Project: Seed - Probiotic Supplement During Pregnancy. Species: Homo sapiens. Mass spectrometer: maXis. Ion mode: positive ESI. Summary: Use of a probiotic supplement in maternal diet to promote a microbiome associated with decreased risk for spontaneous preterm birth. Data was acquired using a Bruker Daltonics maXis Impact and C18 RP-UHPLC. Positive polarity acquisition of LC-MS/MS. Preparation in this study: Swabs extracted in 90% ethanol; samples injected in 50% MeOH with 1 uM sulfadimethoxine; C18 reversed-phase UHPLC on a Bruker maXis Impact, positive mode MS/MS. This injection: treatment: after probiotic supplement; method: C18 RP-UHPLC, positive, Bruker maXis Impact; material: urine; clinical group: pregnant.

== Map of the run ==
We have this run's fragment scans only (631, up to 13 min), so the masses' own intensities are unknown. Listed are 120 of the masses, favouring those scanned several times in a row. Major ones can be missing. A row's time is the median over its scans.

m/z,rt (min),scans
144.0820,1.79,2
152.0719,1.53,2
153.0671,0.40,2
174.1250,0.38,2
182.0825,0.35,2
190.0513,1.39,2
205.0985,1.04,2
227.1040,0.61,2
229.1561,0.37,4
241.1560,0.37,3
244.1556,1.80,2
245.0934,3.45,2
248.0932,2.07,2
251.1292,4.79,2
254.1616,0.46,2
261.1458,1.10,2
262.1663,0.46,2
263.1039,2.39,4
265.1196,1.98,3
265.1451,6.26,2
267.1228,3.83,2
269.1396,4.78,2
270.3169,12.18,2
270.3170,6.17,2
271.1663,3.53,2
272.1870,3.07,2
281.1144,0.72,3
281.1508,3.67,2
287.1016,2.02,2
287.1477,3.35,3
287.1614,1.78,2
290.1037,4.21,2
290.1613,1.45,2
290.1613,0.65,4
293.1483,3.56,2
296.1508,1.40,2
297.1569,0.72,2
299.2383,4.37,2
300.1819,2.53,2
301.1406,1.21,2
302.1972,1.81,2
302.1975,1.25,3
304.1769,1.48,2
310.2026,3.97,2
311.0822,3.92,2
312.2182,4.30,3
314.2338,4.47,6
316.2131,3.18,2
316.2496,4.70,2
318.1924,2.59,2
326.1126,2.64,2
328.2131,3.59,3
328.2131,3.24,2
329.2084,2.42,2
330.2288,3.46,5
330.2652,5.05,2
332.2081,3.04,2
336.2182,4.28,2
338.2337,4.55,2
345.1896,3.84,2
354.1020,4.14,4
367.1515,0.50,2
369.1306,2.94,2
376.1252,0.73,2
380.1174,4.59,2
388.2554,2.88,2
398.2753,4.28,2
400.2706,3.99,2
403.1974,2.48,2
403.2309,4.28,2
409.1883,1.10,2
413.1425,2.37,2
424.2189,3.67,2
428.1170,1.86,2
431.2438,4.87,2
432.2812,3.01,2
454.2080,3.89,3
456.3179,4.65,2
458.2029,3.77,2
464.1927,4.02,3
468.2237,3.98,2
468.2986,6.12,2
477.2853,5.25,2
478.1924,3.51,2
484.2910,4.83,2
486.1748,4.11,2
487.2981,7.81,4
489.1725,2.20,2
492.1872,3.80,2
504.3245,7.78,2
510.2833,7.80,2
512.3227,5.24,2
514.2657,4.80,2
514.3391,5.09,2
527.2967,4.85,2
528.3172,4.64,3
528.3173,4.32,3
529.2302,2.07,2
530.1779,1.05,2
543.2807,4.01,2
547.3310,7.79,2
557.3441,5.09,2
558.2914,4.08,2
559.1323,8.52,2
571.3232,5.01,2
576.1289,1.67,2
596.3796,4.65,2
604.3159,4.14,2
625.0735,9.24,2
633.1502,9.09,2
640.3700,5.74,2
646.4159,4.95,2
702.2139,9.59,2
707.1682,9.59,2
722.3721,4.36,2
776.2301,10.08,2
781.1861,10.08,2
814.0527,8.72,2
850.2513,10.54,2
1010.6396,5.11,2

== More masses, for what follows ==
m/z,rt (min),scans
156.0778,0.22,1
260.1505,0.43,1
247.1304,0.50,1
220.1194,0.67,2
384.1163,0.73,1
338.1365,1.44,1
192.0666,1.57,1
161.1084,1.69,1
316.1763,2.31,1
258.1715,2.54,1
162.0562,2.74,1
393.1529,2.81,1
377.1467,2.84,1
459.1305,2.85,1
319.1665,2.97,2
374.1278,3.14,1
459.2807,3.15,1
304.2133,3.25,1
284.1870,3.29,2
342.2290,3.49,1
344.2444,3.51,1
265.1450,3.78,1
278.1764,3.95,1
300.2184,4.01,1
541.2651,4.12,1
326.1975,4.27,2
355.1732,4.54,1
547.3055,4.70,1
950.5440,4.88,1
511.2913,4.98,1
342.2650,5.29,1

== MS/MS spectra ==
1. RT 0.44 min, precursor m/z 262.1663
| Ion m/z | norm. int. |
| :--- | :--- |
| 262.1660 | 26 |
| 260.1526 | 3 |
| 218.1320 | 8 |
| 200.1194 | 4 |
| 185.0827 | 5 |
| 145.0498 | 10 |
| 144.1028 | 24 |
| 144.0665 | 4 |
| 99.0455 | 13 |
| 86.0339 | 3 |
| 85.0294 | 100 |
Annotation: Fragments are those of a acylcarnitine. Mass fits CAR 5:0;O, C12H23NO5, as [M+H]+. Only the carbons, unsaturation and extra oxygens of the chain are known.
Fragment ions:
85.0294 = C4H5O2+
99.0455 = C5H7O2+
144.1028 = C7H14NO2+
145.0498 = C6H9O4+
185.0827 = C9H13O4+
262.1660 = C12H24NO5+ (precursor)

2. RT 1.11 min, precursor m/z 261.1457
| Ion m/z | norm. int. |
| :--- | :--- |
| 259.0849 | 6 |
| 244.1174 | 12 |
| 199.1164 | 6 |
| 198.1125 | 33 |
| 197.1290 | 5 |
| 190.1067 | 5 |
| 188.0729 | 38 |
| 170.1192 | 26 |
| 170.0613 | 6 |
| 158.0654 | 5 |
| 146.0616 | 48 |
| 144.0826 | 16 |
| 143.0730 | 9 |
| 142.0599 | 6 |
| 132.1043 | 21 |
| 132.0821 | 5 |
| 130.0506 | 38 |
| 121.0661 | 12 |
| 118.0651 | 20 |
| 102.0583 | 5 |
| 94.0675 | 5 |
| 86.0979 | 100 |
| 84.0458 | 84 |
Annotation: [M+H]+ of C11H20N2O5. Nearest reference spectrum gamma-Glutamylleucine, CC(C)CC(NC(=O)CCC(N)C(=O)O)C(=O)O; the fit is partial, so an isomer is as likely. Compound class: Organic acids and derivatives / Carboxylic acids and derivatives.
Fragment ions:
84.0458 = C4H6NO+
86.0979 = C5H12N+
130.0506 = C5H8NO3+
132.1043 = C6H14NO2+
170.1192 = C9H16NO2+
198.1125 = C10H16NO3+

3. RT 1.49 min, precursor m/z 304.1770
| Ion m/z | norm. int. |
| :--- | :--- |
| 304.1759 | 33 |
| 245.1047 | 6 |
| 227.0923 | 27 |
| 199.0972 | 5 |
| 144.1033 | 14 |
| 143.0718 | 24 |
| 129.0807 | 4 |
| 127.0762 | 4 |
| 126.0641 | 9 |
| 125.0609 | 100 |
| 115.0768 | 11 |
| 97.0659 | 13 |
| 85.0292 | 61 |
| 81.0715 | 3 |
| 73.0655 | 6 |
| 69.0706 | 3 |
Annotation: Fragments are those of a acylcarnitine. Mass fits CAR 7:1;O2, C14H25NO6, as [M+H]+.
Fragment ions:
73.0655 = C4H9O+
85.0292 = C4H5O2+
97.0659 = C6H9O+
115.0768 = C6H11O2+
125.0609 = C7H9O2+
143.0718 = C7H11O3+
144.1033 = C7H14NO2+
199.0972 = C10H15O4+
227.0923 = C11H15O5+
245.1047 = C11H17O6+
304.1759 = C14H26NO6+ (precursor)

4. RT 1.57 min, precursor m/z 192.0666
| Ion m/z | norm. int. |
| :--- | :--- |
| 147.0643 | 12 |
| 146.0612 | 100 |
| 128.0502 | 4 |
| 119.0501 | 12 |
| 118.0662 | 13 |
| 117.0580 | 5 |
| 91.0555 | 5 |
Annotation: [M+H]+, C10H9NO3, O=C(O)Cc1c[nH]c2ccc(O)cc12, 5-hydroxyindole-3-acetic acid [level 2]. (Organoheterocyclic compounds > Indoles and derivatives).
Fragment ions:
91.0555 = C7H7+
118.0662 = C8H8N+
119.0501 = C8H7O+
146.0612 = C9H8NO+

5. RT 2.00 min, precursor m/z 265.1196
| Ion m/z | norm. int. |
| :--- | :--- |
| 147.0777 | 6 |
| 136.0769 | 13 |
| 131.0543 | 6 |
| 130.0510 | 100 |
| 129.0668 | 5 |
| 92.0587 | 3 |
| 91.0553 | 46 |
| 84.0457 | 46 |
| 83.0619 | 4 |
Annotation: Neutral formula C13H16N2O4 ([M+H]+); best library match Phenylacetylglutamine, SMILES NC(=O)CCC(NC(=O)Cc1ccccc1)C(=O)O. Belongs to Organic acids and derivatives > Carboxylic acids and derivatives.
Fragment ions:
83.0619 = C4H7N2+
84.0457 = C4H6NO+
91.0553 = C7H7+ benzyl/tropylium
129.0668 = C5H9N2O2+
130.0510 = C5H8NO3+ from *C(CCC(N)=O)C(=O)O
136.0769 = C8H10NO+ from *NC(=O)Cc1ccccc1
147.0777 = C5H11N2O3+ from *NC(CCC(N)=O)C(=O)O

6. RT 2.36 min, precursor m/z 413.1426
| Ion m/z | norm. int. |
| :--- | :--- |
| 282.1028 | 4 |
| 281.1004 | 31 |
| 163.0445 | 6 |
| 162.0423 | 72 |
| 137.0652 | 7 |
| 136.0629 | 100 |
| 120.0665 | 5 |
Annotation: [M+H]+, C15H20N6O8, CC(O)C(NC(=O)Nc1ncnc2c1ncn2C1OC(CO)C(O)C1O)C(=O)O, N6-Threonylcarbamoyladenosine [level 2]. (Purine nucleosides).
Fragment ions:
120.0665 = C4H10NO3+ from *NC(C(=O)O)C(C)O

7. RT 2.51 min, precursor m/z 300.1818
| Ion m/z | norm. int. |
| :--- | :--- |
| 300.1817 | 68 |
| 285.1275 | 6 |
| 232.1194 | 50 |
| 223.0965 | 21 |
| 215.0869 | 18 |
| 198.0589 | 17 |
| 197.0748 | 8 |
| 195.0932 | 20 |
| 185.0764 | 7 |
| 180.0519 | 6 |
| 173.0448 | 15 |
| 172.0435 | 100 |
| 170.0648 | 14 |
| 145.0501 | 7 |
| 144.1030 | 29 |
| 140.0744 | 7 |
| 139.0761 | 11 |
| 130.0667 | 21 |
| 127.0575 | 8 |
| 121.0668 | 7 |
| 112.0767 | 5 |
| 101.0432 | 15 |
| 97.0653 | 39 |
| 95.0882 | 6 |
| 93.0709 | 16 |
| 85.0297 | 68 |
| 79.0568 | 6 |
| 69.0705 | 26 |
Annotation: Level 3: CAR 8:2;O | C15H25NO5 | [M+H]+.
Fragment ions:
69.0705 = C5H9+
85.0297 = C4H5O2+
93.0709 = C7H9+
97.0653 = C6H9O+
112.0767 = C6H10NO+
121.0668 = C8H9O+
130.0667 = C9H8N+
139.0761 = C8H11O2+
144.1030 = C7H14NO2+
145.0501 = C6H9O4+
223.0965 = C12H15O4+
232.1194 = C10H18NO5+
300.1817 = C15H26NO5+ (precursor)

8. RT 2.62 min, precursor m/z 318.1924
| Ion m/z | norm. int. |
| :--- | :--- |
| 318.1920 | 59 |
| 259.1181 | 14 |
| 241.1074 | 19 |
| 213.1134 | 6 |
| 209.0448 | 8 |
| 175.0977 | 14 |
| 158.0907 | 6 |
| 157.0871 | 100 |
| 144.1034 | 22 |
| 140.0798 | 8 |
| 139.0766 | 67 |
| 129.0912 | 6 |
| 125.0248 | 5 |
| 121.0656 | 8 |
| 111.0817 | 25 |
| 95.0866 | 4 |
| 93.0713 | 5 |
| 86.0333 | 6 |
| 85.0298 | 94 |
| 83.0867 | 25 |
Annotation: Fragments are those of a acylcarnitine. Mass fits CAR 8:1;O2, C15H27NO6, as [M+H]+.
Fragment ions:
83.0867 = C6H11+
85.0298 = C4H5O2+
93.0713 = C7H9+
95.0866 = C7H11+
111.0817 = C7H11O+
121.0656 = C8H9O+
125.0248 = C6H5O3+
129.0912 = C7H13O2+
139.0766 = C8H11O2+
144.1034 = C7H14NO2+
157.0871 = C8H13O3+
175.0977 = C8H15O4+
213.1134 = C11H17O4+
241.1074 = C12H17O5+
259.1181 = C12H19O6+
318.1920 = C15H28NO6+ (precursor)

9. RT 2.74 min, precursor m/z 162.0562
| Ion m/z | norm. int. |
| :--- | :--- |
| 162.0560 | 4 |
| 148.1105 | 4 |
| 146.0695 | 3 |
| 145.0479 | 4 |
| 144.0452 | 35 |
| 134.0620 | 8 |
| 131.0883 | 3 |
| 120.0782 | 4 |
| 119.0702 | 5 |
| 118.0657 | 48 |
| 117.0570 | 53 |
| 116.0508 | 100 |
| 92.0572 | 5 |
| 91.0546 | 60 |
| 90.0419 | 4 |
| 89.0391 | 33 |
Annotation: [M+H]+, C9H7NO2, O=C(O)c1c[nH]c2ccccc12, Indole-3-carboxylic acid [level 2]. Belongs to Indoles and derivatives.
Fragment ions:
89.0391 = C7H5+
91.0546 = C7H7+
116.0508 = C8H6N+
118.0657 = C8H8N+
144.0452 = C9H6NO+
162.0560 = C9H8NO2+ (precursor)

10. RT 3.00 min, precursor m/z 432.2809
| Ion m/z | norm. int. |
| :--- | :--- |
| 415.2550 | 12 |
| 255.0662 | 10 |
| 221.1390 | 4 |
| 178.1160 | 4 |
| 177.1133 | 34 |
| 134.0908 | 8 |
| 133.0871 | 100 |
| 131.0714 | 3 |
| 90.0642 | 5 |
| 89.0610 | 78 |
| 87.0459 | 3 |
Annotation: [M+NH4]+ of C18H38O10, probably Nonaethylene glycol, OCCOCCOCCOCCOCCOCCOCCOCCOCCO. Likely class: Organooxygen compounds.
Fragment ions:
89.0610 = C4H9O2+ from *CCOCCO
133.0871 = C6H13O3+ from *CCOCCOCCO
177.1133 = C8H17O4+ from *CCOCCOCCOCCO
221.1390 = C10H21O5+ from *CCOCCOCCOCCOCCO
415.2550 = C18H39O10+
Structure candidates for C18H38O10 [M+NH4]+, most likely first:
Nonaethylene glycol, OCCOCCOCCOCCOCCOCCOCCOCCOCCO: 0.87
none of these: 0.13

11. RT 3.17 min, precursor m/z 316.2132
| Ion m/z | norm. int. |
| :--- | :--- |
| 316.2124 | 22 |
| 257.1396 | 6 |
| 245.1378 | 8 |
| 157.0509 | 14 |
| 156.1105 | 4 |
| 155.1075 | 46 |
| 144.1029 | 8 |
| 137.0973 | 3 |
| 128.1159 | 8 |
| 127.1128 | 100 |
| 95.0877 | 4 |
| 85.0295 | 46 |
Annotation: Fragments are those of a acylcarnitine. Mass fits CAR 9:1;O, C16H29NO5, as [M+H]+.
Fragment ions:
85.0295 = C4H5O2+
127.1128 = C8H15O+
144.1029 = C7H14NO2+
155.1075 = C9H15O2+
157.0509 = C7H9O4+
257.1396 = C13H21O5+
316.2124 = C16H30NO5+ (precursor)

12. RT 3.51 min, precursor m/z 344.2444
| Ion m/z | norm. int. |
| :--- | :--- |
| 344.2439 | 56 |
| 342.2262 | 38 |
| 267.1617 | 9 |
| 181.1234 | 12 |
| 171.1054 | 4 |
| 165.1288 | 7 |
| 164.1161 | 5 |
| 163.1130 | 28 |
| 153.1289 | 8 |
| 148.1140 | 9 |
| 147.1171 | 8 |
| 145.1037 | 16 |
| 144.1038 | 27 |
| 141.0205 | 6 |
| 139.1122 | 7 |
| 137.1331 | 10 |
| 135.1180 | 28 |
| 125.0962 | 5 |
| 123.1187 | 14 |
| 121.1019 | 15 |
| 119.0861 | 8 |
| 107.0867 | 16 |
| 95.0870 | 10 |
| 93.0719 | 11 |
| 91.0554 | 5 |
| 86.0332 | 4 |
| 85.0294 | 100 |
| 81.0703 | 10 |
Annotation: Lipid: CAR 11:1;O (C18H33NO5, [M+H]+).
Fragment ions:
81.0703 = C6H9+
85.0294 = C4H5O2+
91.0554 = C7H7+
93.0719 = C7H9+
95.0870 = C7H11+
107.0867 = C8H11+
119.0861 = C9H11+
121.1019 = C9H13+
123.1187 = C9H15+
125.0962 = C8H13O+
135.1180 = C10H15+
137.1331 = C10H17+
139.1122 = C9H15O+
141.0205 = C6H5O4+
144.1038 = C7H14NO2+
145.1037 = C11H13+
147.1171 = C11H15+
148.1140 = C10H14N+
153.1289 = C10H17O+
163.1130 = C11H15O+
165.1288 = C11H17O+
181.1234 = C11H17O2+
267.1617 = C15H23O4+
344.2439 = C18H34NO5+ (precursor)

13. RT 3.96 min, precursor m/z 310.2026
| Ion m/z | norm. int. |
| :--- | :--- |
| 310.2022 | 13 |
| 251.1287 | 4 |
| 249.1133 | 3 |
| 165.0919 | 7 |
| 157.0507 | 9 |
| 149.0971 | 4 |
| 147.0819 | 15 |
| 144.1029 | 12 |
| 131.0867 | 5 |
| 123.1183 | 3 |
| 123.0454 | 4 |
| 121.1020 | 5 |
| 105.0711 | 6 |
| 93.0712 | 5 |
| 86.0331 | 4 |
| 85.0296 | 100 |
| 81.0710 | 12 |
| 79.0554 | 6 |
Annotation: Level 3: CAR 10:3 | C17H27NO4 | [M+H]+.
Fragment ions:
79.0554 = C6H7+
81.0710 = C6H9+
85.0296 = C4H5O2+
93.0712 = C7H9+
105.0711 = C8H9+
121.1020 = C9H13+
131.0867 = C10H11+
144.1029 = C7H14NO2+
147.0819 = C10H11O+
149.0971 = C10H13O+
157.0507 = C7H9O4+
165.0919 = C10H13O2+
310.2022 = C17H28NO4+ (precursor)

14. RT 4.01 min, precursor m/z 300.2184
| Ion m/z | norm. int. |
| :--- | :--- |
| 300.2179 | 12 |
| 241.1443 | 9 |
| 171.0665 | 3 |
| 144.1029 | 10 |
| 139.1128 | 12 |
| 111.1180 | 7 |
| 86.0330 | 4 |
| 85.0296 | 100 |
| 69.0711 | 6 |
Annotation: Lipid: CAR 9:1 (C16H29NO4, [M+H]+).
Fragment ions:
69.0711 = C5H9+
85.0296 = C4H5O2+
111.1180 = C8H15+
139.1128 = C9H15O+
144.1029 = C7H14NO2+
241.1443 = C13H21O4+
300.2179 = C16H30NO4+ (precursor)

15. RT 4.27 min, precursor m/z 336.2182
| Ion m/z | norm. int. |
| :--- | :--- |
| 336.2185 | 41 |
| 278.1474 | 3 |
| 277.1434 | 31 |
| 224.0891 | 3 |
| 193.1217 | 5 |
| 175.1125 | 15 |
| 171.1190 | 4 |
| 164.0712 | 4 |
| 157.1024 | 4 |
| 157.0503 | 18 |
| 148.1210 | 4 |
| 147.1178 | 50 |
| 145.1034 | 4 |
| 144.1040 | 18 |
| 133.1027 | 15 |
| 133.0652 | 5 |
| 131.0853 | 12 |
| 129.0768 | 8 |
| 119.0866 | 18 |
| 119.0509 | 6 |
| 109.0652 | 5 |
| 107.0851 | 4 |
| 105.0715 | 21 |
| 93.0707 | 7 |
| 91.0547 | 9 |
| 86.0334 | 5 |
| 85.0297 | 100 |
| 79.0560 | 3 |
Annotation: Tentatively the lipid CAR 12:4 (C19H29NO4, [M+H]+).
Fragment ions:
85.0297 = C4H5O2+
91.0547 = C7H7+
93.0707 = C7H9+
105.0715 = C8H9+
107.0851 = C8H11+
109.0652 = C7H9O+
119.0509 = C8H7O+
119.0866 = C9H11+
131.0853 = C10H11+
133.0652 = C9H9O+
133.1027 = C10H13+
144.1040 = C7H14NO2+
145.1034 = C11H13+
147.1178 = C11H15+
157.0503 = C7H9O4+
175.1125 = C12H15O+
277.1434 = C16H21O4+
336.2185 = C19H30NO4+ (precursor)

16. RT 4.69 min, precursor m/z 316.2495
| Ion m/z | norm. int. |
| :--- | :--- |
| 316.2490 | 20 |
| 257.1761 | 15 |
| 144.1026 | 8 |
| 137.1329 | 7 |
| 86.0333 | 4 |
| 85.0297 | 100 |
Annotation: Lipid: CAR 10:0 (C17H33NO4, [M+H]+).
Fragment ions:
85.0297 = C4H5O2+
137.1329 = C10H17+
144.1026 = C7H14NO2+
257.1761 = C14H25O4+
316.2490 = C17H34NO4+ (precursor)

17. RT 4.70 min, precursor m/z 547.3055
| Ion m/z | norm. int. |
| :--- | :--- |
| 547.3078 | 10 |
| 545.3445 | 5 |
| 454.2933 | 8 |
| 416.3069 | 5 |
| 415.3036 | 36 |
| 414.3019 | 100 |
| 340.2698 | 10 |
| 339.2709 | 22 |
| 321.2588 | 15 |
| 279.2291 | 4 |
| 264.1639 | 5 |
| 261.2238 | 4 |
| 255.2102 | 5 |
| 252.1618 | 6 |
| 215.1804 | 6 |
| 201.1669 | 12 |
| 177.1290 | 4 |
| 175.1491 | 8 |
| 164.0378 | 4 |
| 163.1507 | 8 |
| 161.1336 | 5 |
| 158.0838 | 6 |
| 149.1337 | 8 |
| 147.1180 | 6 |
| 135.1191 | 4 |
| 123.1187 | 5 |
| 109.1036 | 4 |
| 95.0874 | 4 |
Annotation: [M+NH4]+ of C26H43NO8S; a weak lead is CC(CCC(=O)NCC(=O)O)C1CCC2C3C(O)CC4CC(OS(=O)(=O)O)CCC4(C)C3CCC12C or something close to it. Likely class: Steroids and steroid derivatives.
Fragment ions:
95.0874 = C7H11+
123.1187 = C9H15+
135.1191 = C10H15+
147.1180 = C11H15+
149.1337 = C11H17+
158.0838 = C7H12NO3+
161.1336 = C12H17+
163.1507 = C12H19+
175.1491 = C13H19+
177.1290 = C12H17O+
215.1804 = C16H23+
252.1618 = C14H22NO3+
255.2102 = C14H27N2O2+
261.2238 = C18H29O+
264.1639 = C12H26NO3S+
339.2709 = C24H35O+
340.2698 = C20H38NOS+
547.3078 = C26H47N2O8S+ (precursor)
Structure candidates for C26H43NO8S [M+NH4]+, most likely first:
CC(CCC(=O)NCC(=O)O)C1CCC2C3C(O)CC4CC(OS(=O)(=O)O)CCC4(C)C3CCC12C: 0.14
glycochenodeoxycholic acid 7-sulfate, CC(CCC(=O)NCC(=O)O)C1CCC2C3C(OS(=O)(=O)O)CC4CC(O)CCC4(C)C3CCC12C: 0.06
none of these: 0.80

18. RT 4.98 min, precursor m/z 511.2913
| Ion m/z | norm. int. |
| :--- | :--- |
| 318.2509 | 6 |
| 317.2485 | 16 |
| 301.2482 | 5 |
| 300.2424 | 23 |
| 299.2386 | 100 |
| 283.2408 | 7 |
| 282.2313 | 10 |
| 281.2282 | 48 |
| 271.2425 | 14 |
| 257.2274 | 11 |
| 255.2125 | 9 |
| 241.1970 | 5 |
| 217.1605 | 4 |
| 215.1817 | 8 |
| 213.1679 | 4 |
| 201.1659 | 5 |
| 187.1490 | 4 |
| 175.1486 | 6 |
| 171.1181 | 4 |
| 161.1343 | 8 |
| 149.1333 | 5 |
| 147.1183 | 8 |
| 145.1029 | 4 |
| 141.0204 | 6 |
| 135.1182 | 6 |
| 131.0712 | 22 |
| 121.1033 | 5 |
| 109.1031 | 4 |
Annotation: [M+H]+ of C27H42O9; a weak lead is 17alpha-hydroxypregnanolone glucuronide, CC(=O)C1(O)CCC2C3CCC4CC(OC5OC(C(=O)O)C(O)C(O)C5O)CCC4(C)C3CCC21C or something close to it. Likely class: Steroids and steroid derivatives.
Fragment ions:
121.1033 = C9H13+
131.0712 = C6H11O3+
135.1182 = C10H15+
141.0204 = C6H5O4+
147.1183 = C11H15+
149.1333 = C11H17+
161.1343 = C12H17+
175.1486 = C13H19+
201.1659 = C15H21+
215.1817 = C16H23+
241.1970 = C18H25+
255.2125 = C19H27+
257.2274 = C19H29+
271.2425 = C20H31+
281.2282 = C21H29+
299.2386 = C21H31O+
317.2485 = C21H33O2+
Structure candidates for C27H42O9 [M+H]+, most likely first:
17alpha-hydroxypregnanolone glucuronide, CC(=O)C1(O)CCC2C3CCC4CC(OC5OC(C(=O)O)C(O)C(O)C5O)CCC4(C)C3CCC21C: 0.41
CC12CCC(O)CC1CCC1C2CCC2(C)C(C(=O)COC3OC(C(=O)O)C(O)C(O)C3O)CCC12: 0.06
none of these: 0.53

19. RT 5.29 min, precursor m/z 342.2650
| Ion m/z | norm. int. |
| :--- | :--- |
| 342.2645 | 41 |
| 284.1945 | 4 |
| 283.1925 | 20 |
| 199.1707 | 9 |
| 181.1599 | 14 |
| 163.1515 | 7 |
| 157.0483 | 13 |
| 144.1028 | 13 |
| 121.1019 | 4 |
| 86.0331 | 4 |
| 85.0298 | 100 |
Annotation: acylcarnitine; CAR 12:1; C19H35NO4; [M+H]+.
Fragment ions:
85.0298 = C4H5O2+
121.1019 = C9H13+
144.1028 = C7H14NO2+
181.1599 = C12H21O+
199.1707 = C12H23O2+
283.1925 = C16H27O4+
342.2645 = C19H36NO4+ (precursor)

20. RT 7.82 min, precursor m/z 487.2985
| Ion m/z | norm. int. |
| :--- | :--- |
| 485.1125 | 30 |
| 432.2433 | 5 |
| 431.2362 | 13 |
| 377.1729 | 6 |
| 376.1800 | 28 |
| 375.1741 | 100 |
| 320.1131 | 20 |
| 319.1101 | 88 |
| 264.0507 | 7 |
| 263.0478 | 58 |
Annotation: [M+H]+ of C29H43O4P; best candidate, uncertain: CC(C)(C)c1cc2c(c(C(C)(C)C)c1)OP(=O)(O)Oc1c(cc(C(C)(C)C)cc1C(C)(C)C)C2. Likely class: Organic phosphoric acids and derivatives.
Fragment ions:
263.0478 = C13H12O4P+
319.1101 = C17H20O4P+
375.1741 = C21H28O4P+
431.2362 = C25H36O4P+
Structure candidates for C29H43O4P [M+H]+, most likely first:
CC(C)(C)c1cc2c(c(C(C)(C)C)c1)OP(=O)(O)Oc1c(cc(C(C)(C)C)cc1C(C)(C)C)C2: 0.58
none of these: 0.42

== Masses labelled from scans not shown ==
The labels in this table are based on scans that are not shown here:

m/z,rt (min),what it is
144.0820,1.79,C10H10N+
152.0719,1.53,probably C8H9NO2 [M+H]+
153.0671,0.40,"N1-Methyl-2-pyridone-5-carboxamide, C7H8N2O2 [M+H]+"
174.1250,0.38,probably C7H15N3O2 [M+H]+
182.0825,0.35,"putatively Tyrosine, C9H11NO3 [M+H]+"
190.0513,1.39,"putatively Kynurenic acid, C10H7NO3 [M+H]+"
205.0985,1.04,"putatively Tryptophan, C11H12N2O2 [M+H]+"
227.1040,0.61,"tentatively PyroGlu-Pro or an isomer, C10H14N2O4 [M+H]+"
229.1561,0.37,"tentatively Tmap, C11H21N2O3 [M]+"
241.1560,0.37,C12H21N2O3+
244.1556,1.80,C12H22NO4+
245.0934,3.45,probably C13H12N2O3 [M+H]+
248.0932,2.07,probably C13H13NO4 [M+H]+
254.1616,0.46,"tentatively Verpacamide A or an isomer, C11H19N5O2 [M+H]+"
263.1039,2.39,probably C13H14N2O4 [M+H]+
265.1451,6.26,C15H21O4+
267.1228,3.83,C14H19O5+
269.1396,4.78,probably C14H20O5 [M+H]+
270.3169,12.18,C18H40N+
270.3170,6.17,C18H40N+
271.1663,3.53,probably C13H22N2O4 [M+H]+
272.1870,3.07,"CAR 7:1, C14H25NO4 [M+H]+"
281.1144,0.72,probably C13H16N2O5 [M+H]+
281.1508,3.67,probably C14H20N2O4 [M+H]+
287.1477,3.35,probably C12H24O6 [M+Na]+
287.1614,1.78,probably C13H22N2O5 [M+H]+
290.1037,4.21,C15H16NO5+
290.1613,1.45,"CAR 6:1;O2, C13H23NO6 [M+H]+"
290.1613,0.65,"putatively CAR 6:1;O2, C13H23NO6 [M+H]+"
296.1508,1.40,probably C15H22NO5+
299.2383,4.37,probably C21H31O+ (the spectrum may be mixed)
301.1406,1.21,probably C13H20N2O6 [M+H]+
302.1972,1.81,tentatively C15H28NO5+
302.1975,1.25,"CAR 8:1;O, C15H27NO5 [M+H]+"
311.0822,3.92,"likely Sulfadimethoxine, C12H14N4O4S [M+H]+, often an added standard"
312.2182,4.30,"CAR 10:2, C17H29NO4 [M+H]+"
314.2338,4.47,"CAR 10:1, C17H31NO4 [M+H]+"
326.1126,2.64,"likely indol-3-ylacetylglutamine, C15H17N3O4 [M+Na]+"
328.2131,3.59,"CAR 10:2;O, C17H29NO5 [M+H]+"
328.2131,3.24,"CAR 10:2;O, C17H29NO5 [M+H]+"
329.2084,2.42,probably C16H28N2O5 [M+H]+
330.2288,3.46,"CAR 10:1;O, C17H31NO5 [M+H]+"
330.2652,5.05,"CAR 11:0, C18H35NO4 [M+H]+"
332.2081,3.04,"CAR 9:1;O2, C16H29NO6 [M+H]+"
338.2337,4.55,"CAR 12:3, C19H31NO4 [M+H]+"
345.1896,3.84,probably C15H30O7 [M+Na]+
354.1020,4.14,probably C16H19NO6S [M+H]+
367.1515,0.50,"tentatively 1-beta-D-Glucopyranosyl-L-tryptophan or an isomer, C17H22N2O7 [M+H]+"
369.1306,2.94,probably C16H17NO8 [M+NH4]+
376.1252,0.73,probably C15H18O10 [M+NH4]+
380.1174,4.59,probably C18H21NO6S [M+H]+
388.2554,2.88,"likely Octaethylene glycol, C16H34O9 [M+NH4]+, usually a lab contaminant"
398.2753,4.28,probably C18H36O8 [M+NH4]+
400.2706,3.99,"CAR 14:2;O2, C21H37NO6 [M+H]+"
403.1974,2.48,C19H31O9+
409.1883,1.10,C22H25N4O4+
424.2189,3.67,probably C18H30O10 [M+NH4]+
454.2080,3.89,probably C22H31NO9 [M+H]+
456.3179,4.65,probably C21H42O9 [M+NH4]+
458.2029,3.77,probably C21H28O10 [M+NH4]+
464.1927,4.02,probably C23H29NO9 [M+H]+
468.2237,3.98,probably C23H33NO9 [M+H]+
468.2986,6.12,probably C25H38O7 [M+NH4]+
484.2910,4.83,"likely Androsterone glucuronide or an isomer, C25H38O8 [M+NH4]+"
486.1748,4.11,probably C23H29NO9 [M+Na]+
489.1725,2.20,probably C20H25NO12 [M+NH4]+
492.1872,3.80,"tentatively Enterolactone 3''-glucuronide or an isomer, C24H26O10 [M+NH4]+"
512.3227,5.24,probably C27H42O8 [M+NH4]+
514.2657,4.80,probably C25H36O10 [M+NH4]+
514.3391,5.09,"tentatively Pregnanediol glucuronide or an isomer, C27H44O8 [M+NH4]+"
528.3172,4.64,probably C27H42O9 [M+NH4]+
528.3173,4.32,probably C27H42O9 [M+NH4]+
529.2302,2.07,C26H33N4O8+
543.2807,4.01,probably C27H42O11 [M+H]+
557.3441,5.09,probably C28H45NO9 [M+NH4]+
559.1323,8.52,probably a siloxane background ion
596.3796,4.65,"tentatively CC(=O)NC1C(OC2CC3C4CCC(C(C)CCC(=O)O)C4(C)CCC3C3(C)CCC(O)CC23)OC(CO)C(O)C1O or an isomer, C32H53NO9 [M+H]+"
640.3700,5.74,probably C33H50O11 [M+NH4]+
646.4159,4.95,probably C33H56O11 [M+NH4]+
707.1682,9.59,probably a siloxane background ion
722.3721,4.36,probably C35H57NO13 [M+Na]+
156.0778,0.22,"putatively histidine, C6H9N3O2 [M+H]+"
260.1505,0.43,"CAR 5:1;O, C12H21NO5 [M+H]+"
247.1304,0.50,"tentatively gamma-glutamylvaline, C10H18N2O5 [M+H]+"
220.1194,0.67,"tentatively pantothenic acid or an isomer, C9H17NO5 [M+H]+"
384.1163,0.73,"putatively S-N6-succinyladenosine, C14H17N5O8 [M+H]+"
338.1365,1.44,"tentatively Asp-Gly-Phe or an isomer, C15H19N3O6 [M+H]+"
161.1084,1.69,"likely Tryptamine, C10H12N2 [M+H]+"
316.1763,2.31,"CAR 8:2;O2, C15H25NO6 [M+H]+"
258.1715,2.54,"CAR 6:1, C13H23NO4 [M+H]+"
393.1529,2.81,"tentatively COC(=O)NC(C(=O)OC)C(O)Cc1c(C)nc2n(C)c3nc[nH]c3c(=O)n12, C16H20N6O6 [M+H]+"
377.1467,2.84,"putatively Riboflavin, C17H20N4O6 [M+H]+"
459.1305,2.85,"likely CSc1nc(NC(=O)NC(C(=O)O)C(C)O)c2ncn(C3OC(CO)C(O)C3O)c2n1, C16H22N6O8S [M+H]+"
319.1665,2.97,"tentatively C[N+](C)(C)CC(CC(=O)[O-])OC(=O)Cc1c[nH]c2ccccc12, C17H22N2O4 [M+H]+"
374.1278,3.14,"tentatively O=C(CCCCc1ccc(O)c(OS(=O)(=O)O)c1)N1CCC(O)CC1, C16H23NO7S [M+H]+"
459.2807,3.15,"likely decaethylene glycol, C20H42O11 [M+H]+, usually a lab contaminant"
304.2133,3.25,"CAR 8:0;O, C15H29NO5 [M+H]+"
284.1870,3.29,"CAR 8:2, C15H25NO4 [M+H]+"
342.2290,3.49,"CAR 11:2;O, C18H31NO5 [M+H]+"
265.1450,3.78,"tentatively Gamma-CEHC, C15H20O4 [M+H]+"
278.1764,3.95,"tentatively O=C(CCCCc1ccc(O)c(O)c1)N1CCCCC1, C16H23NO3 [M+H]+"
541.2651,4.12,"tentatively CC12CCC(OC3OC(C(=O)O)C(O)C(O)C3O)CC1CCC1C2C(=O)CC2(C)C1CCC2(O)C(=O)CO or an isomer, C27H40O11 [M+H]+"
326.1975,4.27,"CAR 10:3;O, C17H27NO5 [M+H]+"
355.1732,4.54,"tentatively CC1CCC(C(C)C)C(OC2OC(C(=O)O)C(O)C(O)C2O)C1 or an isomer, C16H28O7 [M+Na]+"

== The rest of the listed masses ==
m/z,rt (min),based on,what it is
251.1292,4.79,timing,probably [M+H-H2O]+ of the molecule that gives 269.1396 (C14H20O5)
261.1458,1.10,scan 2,"tentatively gamma-Glutamylleucine or an isomer, C11H20N2O5 [M+H]+"
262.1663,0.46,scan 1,"CAR 5:0;O, C12H23NO5 [M+H]+"
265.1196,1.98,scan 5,"putatively Phenylacetylglutamine, C13H16N2O4 [M+H]+"
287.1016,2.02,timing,probably [M+Na]+ of the molecule that gives 265.1196 (putatively Phenylacetylglutamine)
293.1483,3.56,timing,probably [M+Na]+ of the molecule that gives 271.1663 (C13H22N2O4)
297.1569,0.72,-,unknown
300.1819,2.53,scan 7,"CAR 8:2;O, C15H25NO5 [M+H]+"
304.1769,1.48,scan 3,"CAR 7:1;O2, C14H25NO6 [M+H]+"
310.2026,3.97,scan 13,"CAR 10:3, C17H27NO4 [M+H]+"
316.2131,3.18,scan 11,"CAR 9:1;O, C16H29NO5 [M+H]+"
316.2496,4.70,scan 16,"CAR 10:0, C17H33NO4 [M+H]+"
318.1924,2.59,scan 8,"CAR 8:1;O2, C15H27NO6 [M+H]+"
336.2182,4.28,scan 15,"tentatively CAR 12:4, C19H29NO4 [M+H]+"
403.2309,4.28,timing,probably [M+Na]+ of the molecule that gives 398.2753 (C18H36O8)
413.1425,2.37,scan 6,"putatively N6-Threonylcarbamoyladenosine, C15H20N6O8 [M+H]+"
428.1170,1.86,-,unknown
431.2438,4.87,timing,probably [M+H-2H2O]+ of the molecule that gives 484.2910 (likely Androsterone glucuronide or an isomer)
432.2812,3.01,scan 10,"likely Nonaethylene glycol, C18H38O10 [M+NH4]+, usually a lab contaminant"
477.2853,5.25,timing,probably [M+H-H2O]+ of the molecule that gives 512.3227 (C27H42O8)
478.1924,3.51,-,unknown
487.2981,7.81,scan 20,"tentatively CC(C)(C)c1cc2c(c(C(C)(C)C)c1)OP(=O)(O)Oc1c(cc(C(C)(C)C)cc1C(C)(C)C)C2, C29H43O4P [M+H]+, usually a lab contaminant"
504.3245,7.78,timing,"probably [M+NH4]+ of the molecule that gives 487.2981 (C29H43O4P), usually a lab contaminant"
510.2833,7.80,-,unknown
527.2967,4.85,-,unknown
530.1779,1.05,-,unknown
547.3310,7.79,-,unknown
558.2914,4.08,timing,probably [M+NH4]+ of the molecule that gives 541.2651 (C27H40O11)
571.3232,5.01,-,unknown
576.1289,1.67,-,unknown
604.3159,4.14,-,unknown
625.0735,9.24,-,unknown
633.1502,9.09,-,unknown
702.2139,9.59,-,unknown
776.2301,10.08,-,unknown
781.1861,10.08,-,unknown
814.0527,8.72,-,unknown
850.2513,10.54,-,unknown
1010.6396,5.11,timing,probably [2M+NH4]+ of the molecule that gives 514.3391 (tentatively Pregnanediol glucuronide or an isomer)
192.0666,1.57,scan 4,"putatively 5-hydroxyindole-3-acetic acid, C10H9NO3 [M+H]+"
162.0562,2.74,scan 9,"putatively Indole-3-carboxylic acid, C9H7NO2 [M+H]+"
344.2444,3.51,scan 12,"CAR 11:1;O, C18H33NO5 [M+H]+"
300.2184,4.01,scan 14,"CAR 9:1, C16H29NO4 [M+H]+"
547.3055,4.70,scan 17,"tentatively CC(CCC(=O)NCC(=O)O)C1CCC2C3C(O)CC4CC(OS(=O)(=O)O)CCC4(C)C3CCC12C or an isomer, C26H43NO8S [M+NH4]+"
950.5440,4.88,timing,probably [2M+NH4]+ of the molecule that gives 484.2910 (likely Androsterone glucuronide or an isomer)
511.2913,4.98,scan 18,"tentatively 17alpha-hydroxypregnanolone glucuronide or an isomer, C27H42O9 [M+H]+"
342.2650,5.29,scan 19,"CAR 12:1, C19H35NO4 [M+H]+"

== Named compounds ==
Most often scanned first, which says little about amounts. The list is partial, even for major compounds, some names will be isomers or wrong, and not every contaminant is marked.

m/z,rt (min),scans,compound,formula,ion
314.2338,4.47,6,CAR 10:1,C17H31NO4,[M+H]+
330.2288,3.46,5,CAR 10:1;O,C17H31NO5,[M+H]+
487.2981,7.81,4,"tentatively CC(C)(C)c1cc2c(c(C(C)(C)C)c1)OP(=O)(O)Oc1c(cc(C(C)(C)C)cc1C(C)(C)C)C2, usually a lab contaminant",C29H43O4P,[M+H]+
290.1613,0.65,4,putatively CAR 6:1;O2,C13H23NO6,[M+H]+
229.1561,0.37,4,tentatively Tmap,C11H21N2O3,[M]+
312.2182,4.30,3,CAR 10:2,C17H29NO4,[M+H]+
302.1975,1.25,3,CAR 8:1;O,C15H27NO5,[M+H]+
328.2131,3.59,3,CAR 10:2;O,C17H29NO5,[M+H]+
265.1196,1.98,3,putatively Phenylacetylglutamine,C13H16N2O4,[M+H]+
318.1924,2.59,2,CAR 8:1;O2,C15H27NO6,[M+H]+
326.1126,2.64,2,likely indol-3-ylacetylglutamine,C15H17N3O4,[M+Na]+
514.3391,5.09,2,tentatively Pregnanediol glucuronide or an isomer,C27H44O8,[M+NH4]+
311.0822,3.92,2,"likely Sulfadimethoxine, often an added standard",C12H14N4O4S,[M+H]+
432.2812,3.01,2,"likely Nonaethylene glycol, usually a lab contaminant",C18H38O10,[M+NH4]+
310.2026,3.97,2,CAR 10:3,C17H27NO4,[M+H]+
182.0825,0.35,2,putatively Tyrosine,C9H11NO3,[M+H]+
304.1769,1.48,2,CAR 7:1;O2,C14H25NO6,[M+H]+
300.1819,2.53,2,CAR 8:2;O,C15H25NO5,[M+H]+
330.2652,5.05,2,CAR 11:0,C18H35NO4,[M+H]+
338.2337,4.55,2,CAR 12:3,C19H31NO4,[M+H]+
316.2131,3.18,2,CAR 9:1;O,C16H29NO5,[M+H]+
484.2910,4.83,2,likely Androsterone glucuronide or an isomer,C25H38O8,[M+NH4]+
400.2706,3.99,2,CAR 14:2;O2,C21H37NO6,[M+H]+
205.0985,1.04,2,putatively Tryptophan,C11H12N2O2,[M+H]+
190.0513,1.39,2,putatively Kynurenic acid,C10H7NO3,[M+H]+
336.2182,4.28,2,tentatively CAR 12:4,C19H29NO4,[M+H]+
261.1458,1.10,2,tentatively gamma-Glutamylleucine or an isomer,C11H20N2O5,[M+H]+
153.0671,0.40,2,N1-Methyl-2-pyridone-5-carboxamide,C7H8N2O2,[M+H]+
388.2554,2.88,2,"likely Octaethylene glycol, usually a lab contaminant",C16H34O9,[M+NH4]+
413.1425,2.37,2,putatively N6-Threonylcarbamoyladenosine,C15H20N6O8,[M+H]+
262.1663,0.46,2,CAR 5:0;O,C12H23NO5,[M+H]+
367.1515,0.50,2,tentatively 1-beta-D-Glucopyranosyl-L-tryptophan or an isomer,C17H22N2O7,[M+H]+
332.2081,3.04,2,CAR 9:1;O2,C16H29NO6,[M+H]+
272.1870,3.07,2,CAR 7:1,C14H25NO4,[M+H]+
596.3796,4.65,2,tentatively CC(=O)NC1C(OC2CC3C4CCC(C(C)CCC(=O)O)C4(C)CCC3C3(C)CCC(O)CC23)OC(CO)C(O)C1O or an isomer,C32H53NO9,[M+H]+
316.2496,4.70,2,CAR 10:0,C17H33NO4,[M+H]+
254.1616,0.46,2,tentatively Verpacamide A or an isomer,C11H19N5O2,[M+H]+
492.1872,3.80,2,tentatively Enterolactone 3''-glucuronide or an isomer,C24H26O10,[M+NH4]+
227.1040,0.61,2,tentatively PyroGlu-Pro or an isomer,C10H14N2O4,[M+H]+
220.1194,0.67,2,tentatively pantothenic acid or an isomer,C9H17NO5,[M+H]+
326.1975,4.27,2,CAR 10:3;O,C17H27NO5,[M+H]+
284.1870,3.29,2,CAR 8:2,C15H25NO4,[M+H]+
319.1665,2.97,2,tentatively C[N+](C)(C)CC(CC(=O)[O-])OC(=O)Cc1c[nH]c2ccccc12,C17H22N2O4,[M+H]+
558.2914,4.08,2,tentatively CC12CCC(OC3OC(C(=O)O)C(O)C(O)C3O)CC1CCC1C2C(=O)CC2(C)C1CCC2(O)C(=O)CO or an isomer,C27H40O11,probably [M+NH4]+
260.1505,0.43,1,CAR 5:1;O,C12H21NO5,[M+H]+
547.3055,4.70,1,tentatively CC(CCC(=O)NCC(=O)O)C1CCC2C3C(O)CC4CC(OS(=O)(=O)O)CCC4(C)C3CCC12C or an isomer,C26H43NO8S,[M+NH4]+
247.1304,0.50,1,tentatively gamma-glutamylvaline,C10H18N2O5,[M+H]+
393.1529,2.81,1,tentatively COC(=O)NC(C(=O)OC)C(O)Cc1c(C)nc2n(C)c3nc[nH]c3c(=O)n12,C16H20N6O6,[M+H]+
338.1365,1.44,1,tentatively Asp-Gly-Phe or an isomer,C15H19N3O6,[M+H]+
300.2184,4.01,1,CAR 9:1,C16H29NO4,[M+H]+
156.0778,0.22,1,putatively histidine,C6H9N3O2,[M+H]+
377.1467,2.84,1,putatively Riboflavin,C17H20N4O6,[M+H]+
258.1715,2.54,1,CAR 6:1,C13H23NO4,[M+H]+
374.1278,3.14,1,tentatively O=C(CCCCc1ccc(O)c(OS(=O)(=O)O)c1)N1CCC(O)CC1,C16H23NO7S,[M+H]+
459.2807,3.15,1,"likely decaethylene glycol, usually a lab contaminant",C20H42O11,[M+H]+
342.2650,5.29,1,CAR 12:1,C19H35NO4,[M+H]+
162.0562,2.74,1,putatively Indole-3-carboxylic acid,C9H7NO2,[M+H]+
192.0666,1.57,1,putatively 5-hydroxyindole-3-acetic acid,C10H9NO3,[M+H]+
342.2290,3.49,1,CAR 11:2;O,C18H31NO5,[M+H]+
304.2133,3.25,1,CAR 8:0;O,C15H29NO5,[M+H]+
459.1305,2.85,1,likely CSc1nc(NC(=O)NC(C(=O)O)C(C)O)c2ncn(C3OC(CO)C(O)C3O)c2n1,C16H22N6O8S,[M+H]+
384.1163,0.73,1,putatively S-N6-succinyladenosine,C14H17N5O8,[M+H]+
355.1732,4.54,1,tentatively CC1CCC(C(C)C)C(OC2OC(C(=O)O)C(O)C(O)C2O)C1 or an isomer,C16H28O7,[M+Na]+
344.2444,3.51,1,CAR 11:1;O,C18H33NO5,[M+H]+
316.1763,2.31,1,CAR 8:2;O2,C15H25NO6,[M+H]+
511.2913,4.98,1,tentatively 17alpha-hydroxypregnanolone glucuronide or an isomer,C27H42O9,[M+H]+
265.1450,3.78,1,tentatively Gamma-CEHC,C15H20O4,[M+H]+
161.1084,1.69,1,likely Tryptamine,C10H12N2,[M+H]+
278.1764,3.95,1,tentatively O=C(CCCCc1ccc(O)c(O)c1)N1CCCCC1,C16H23NO3,[M+H]+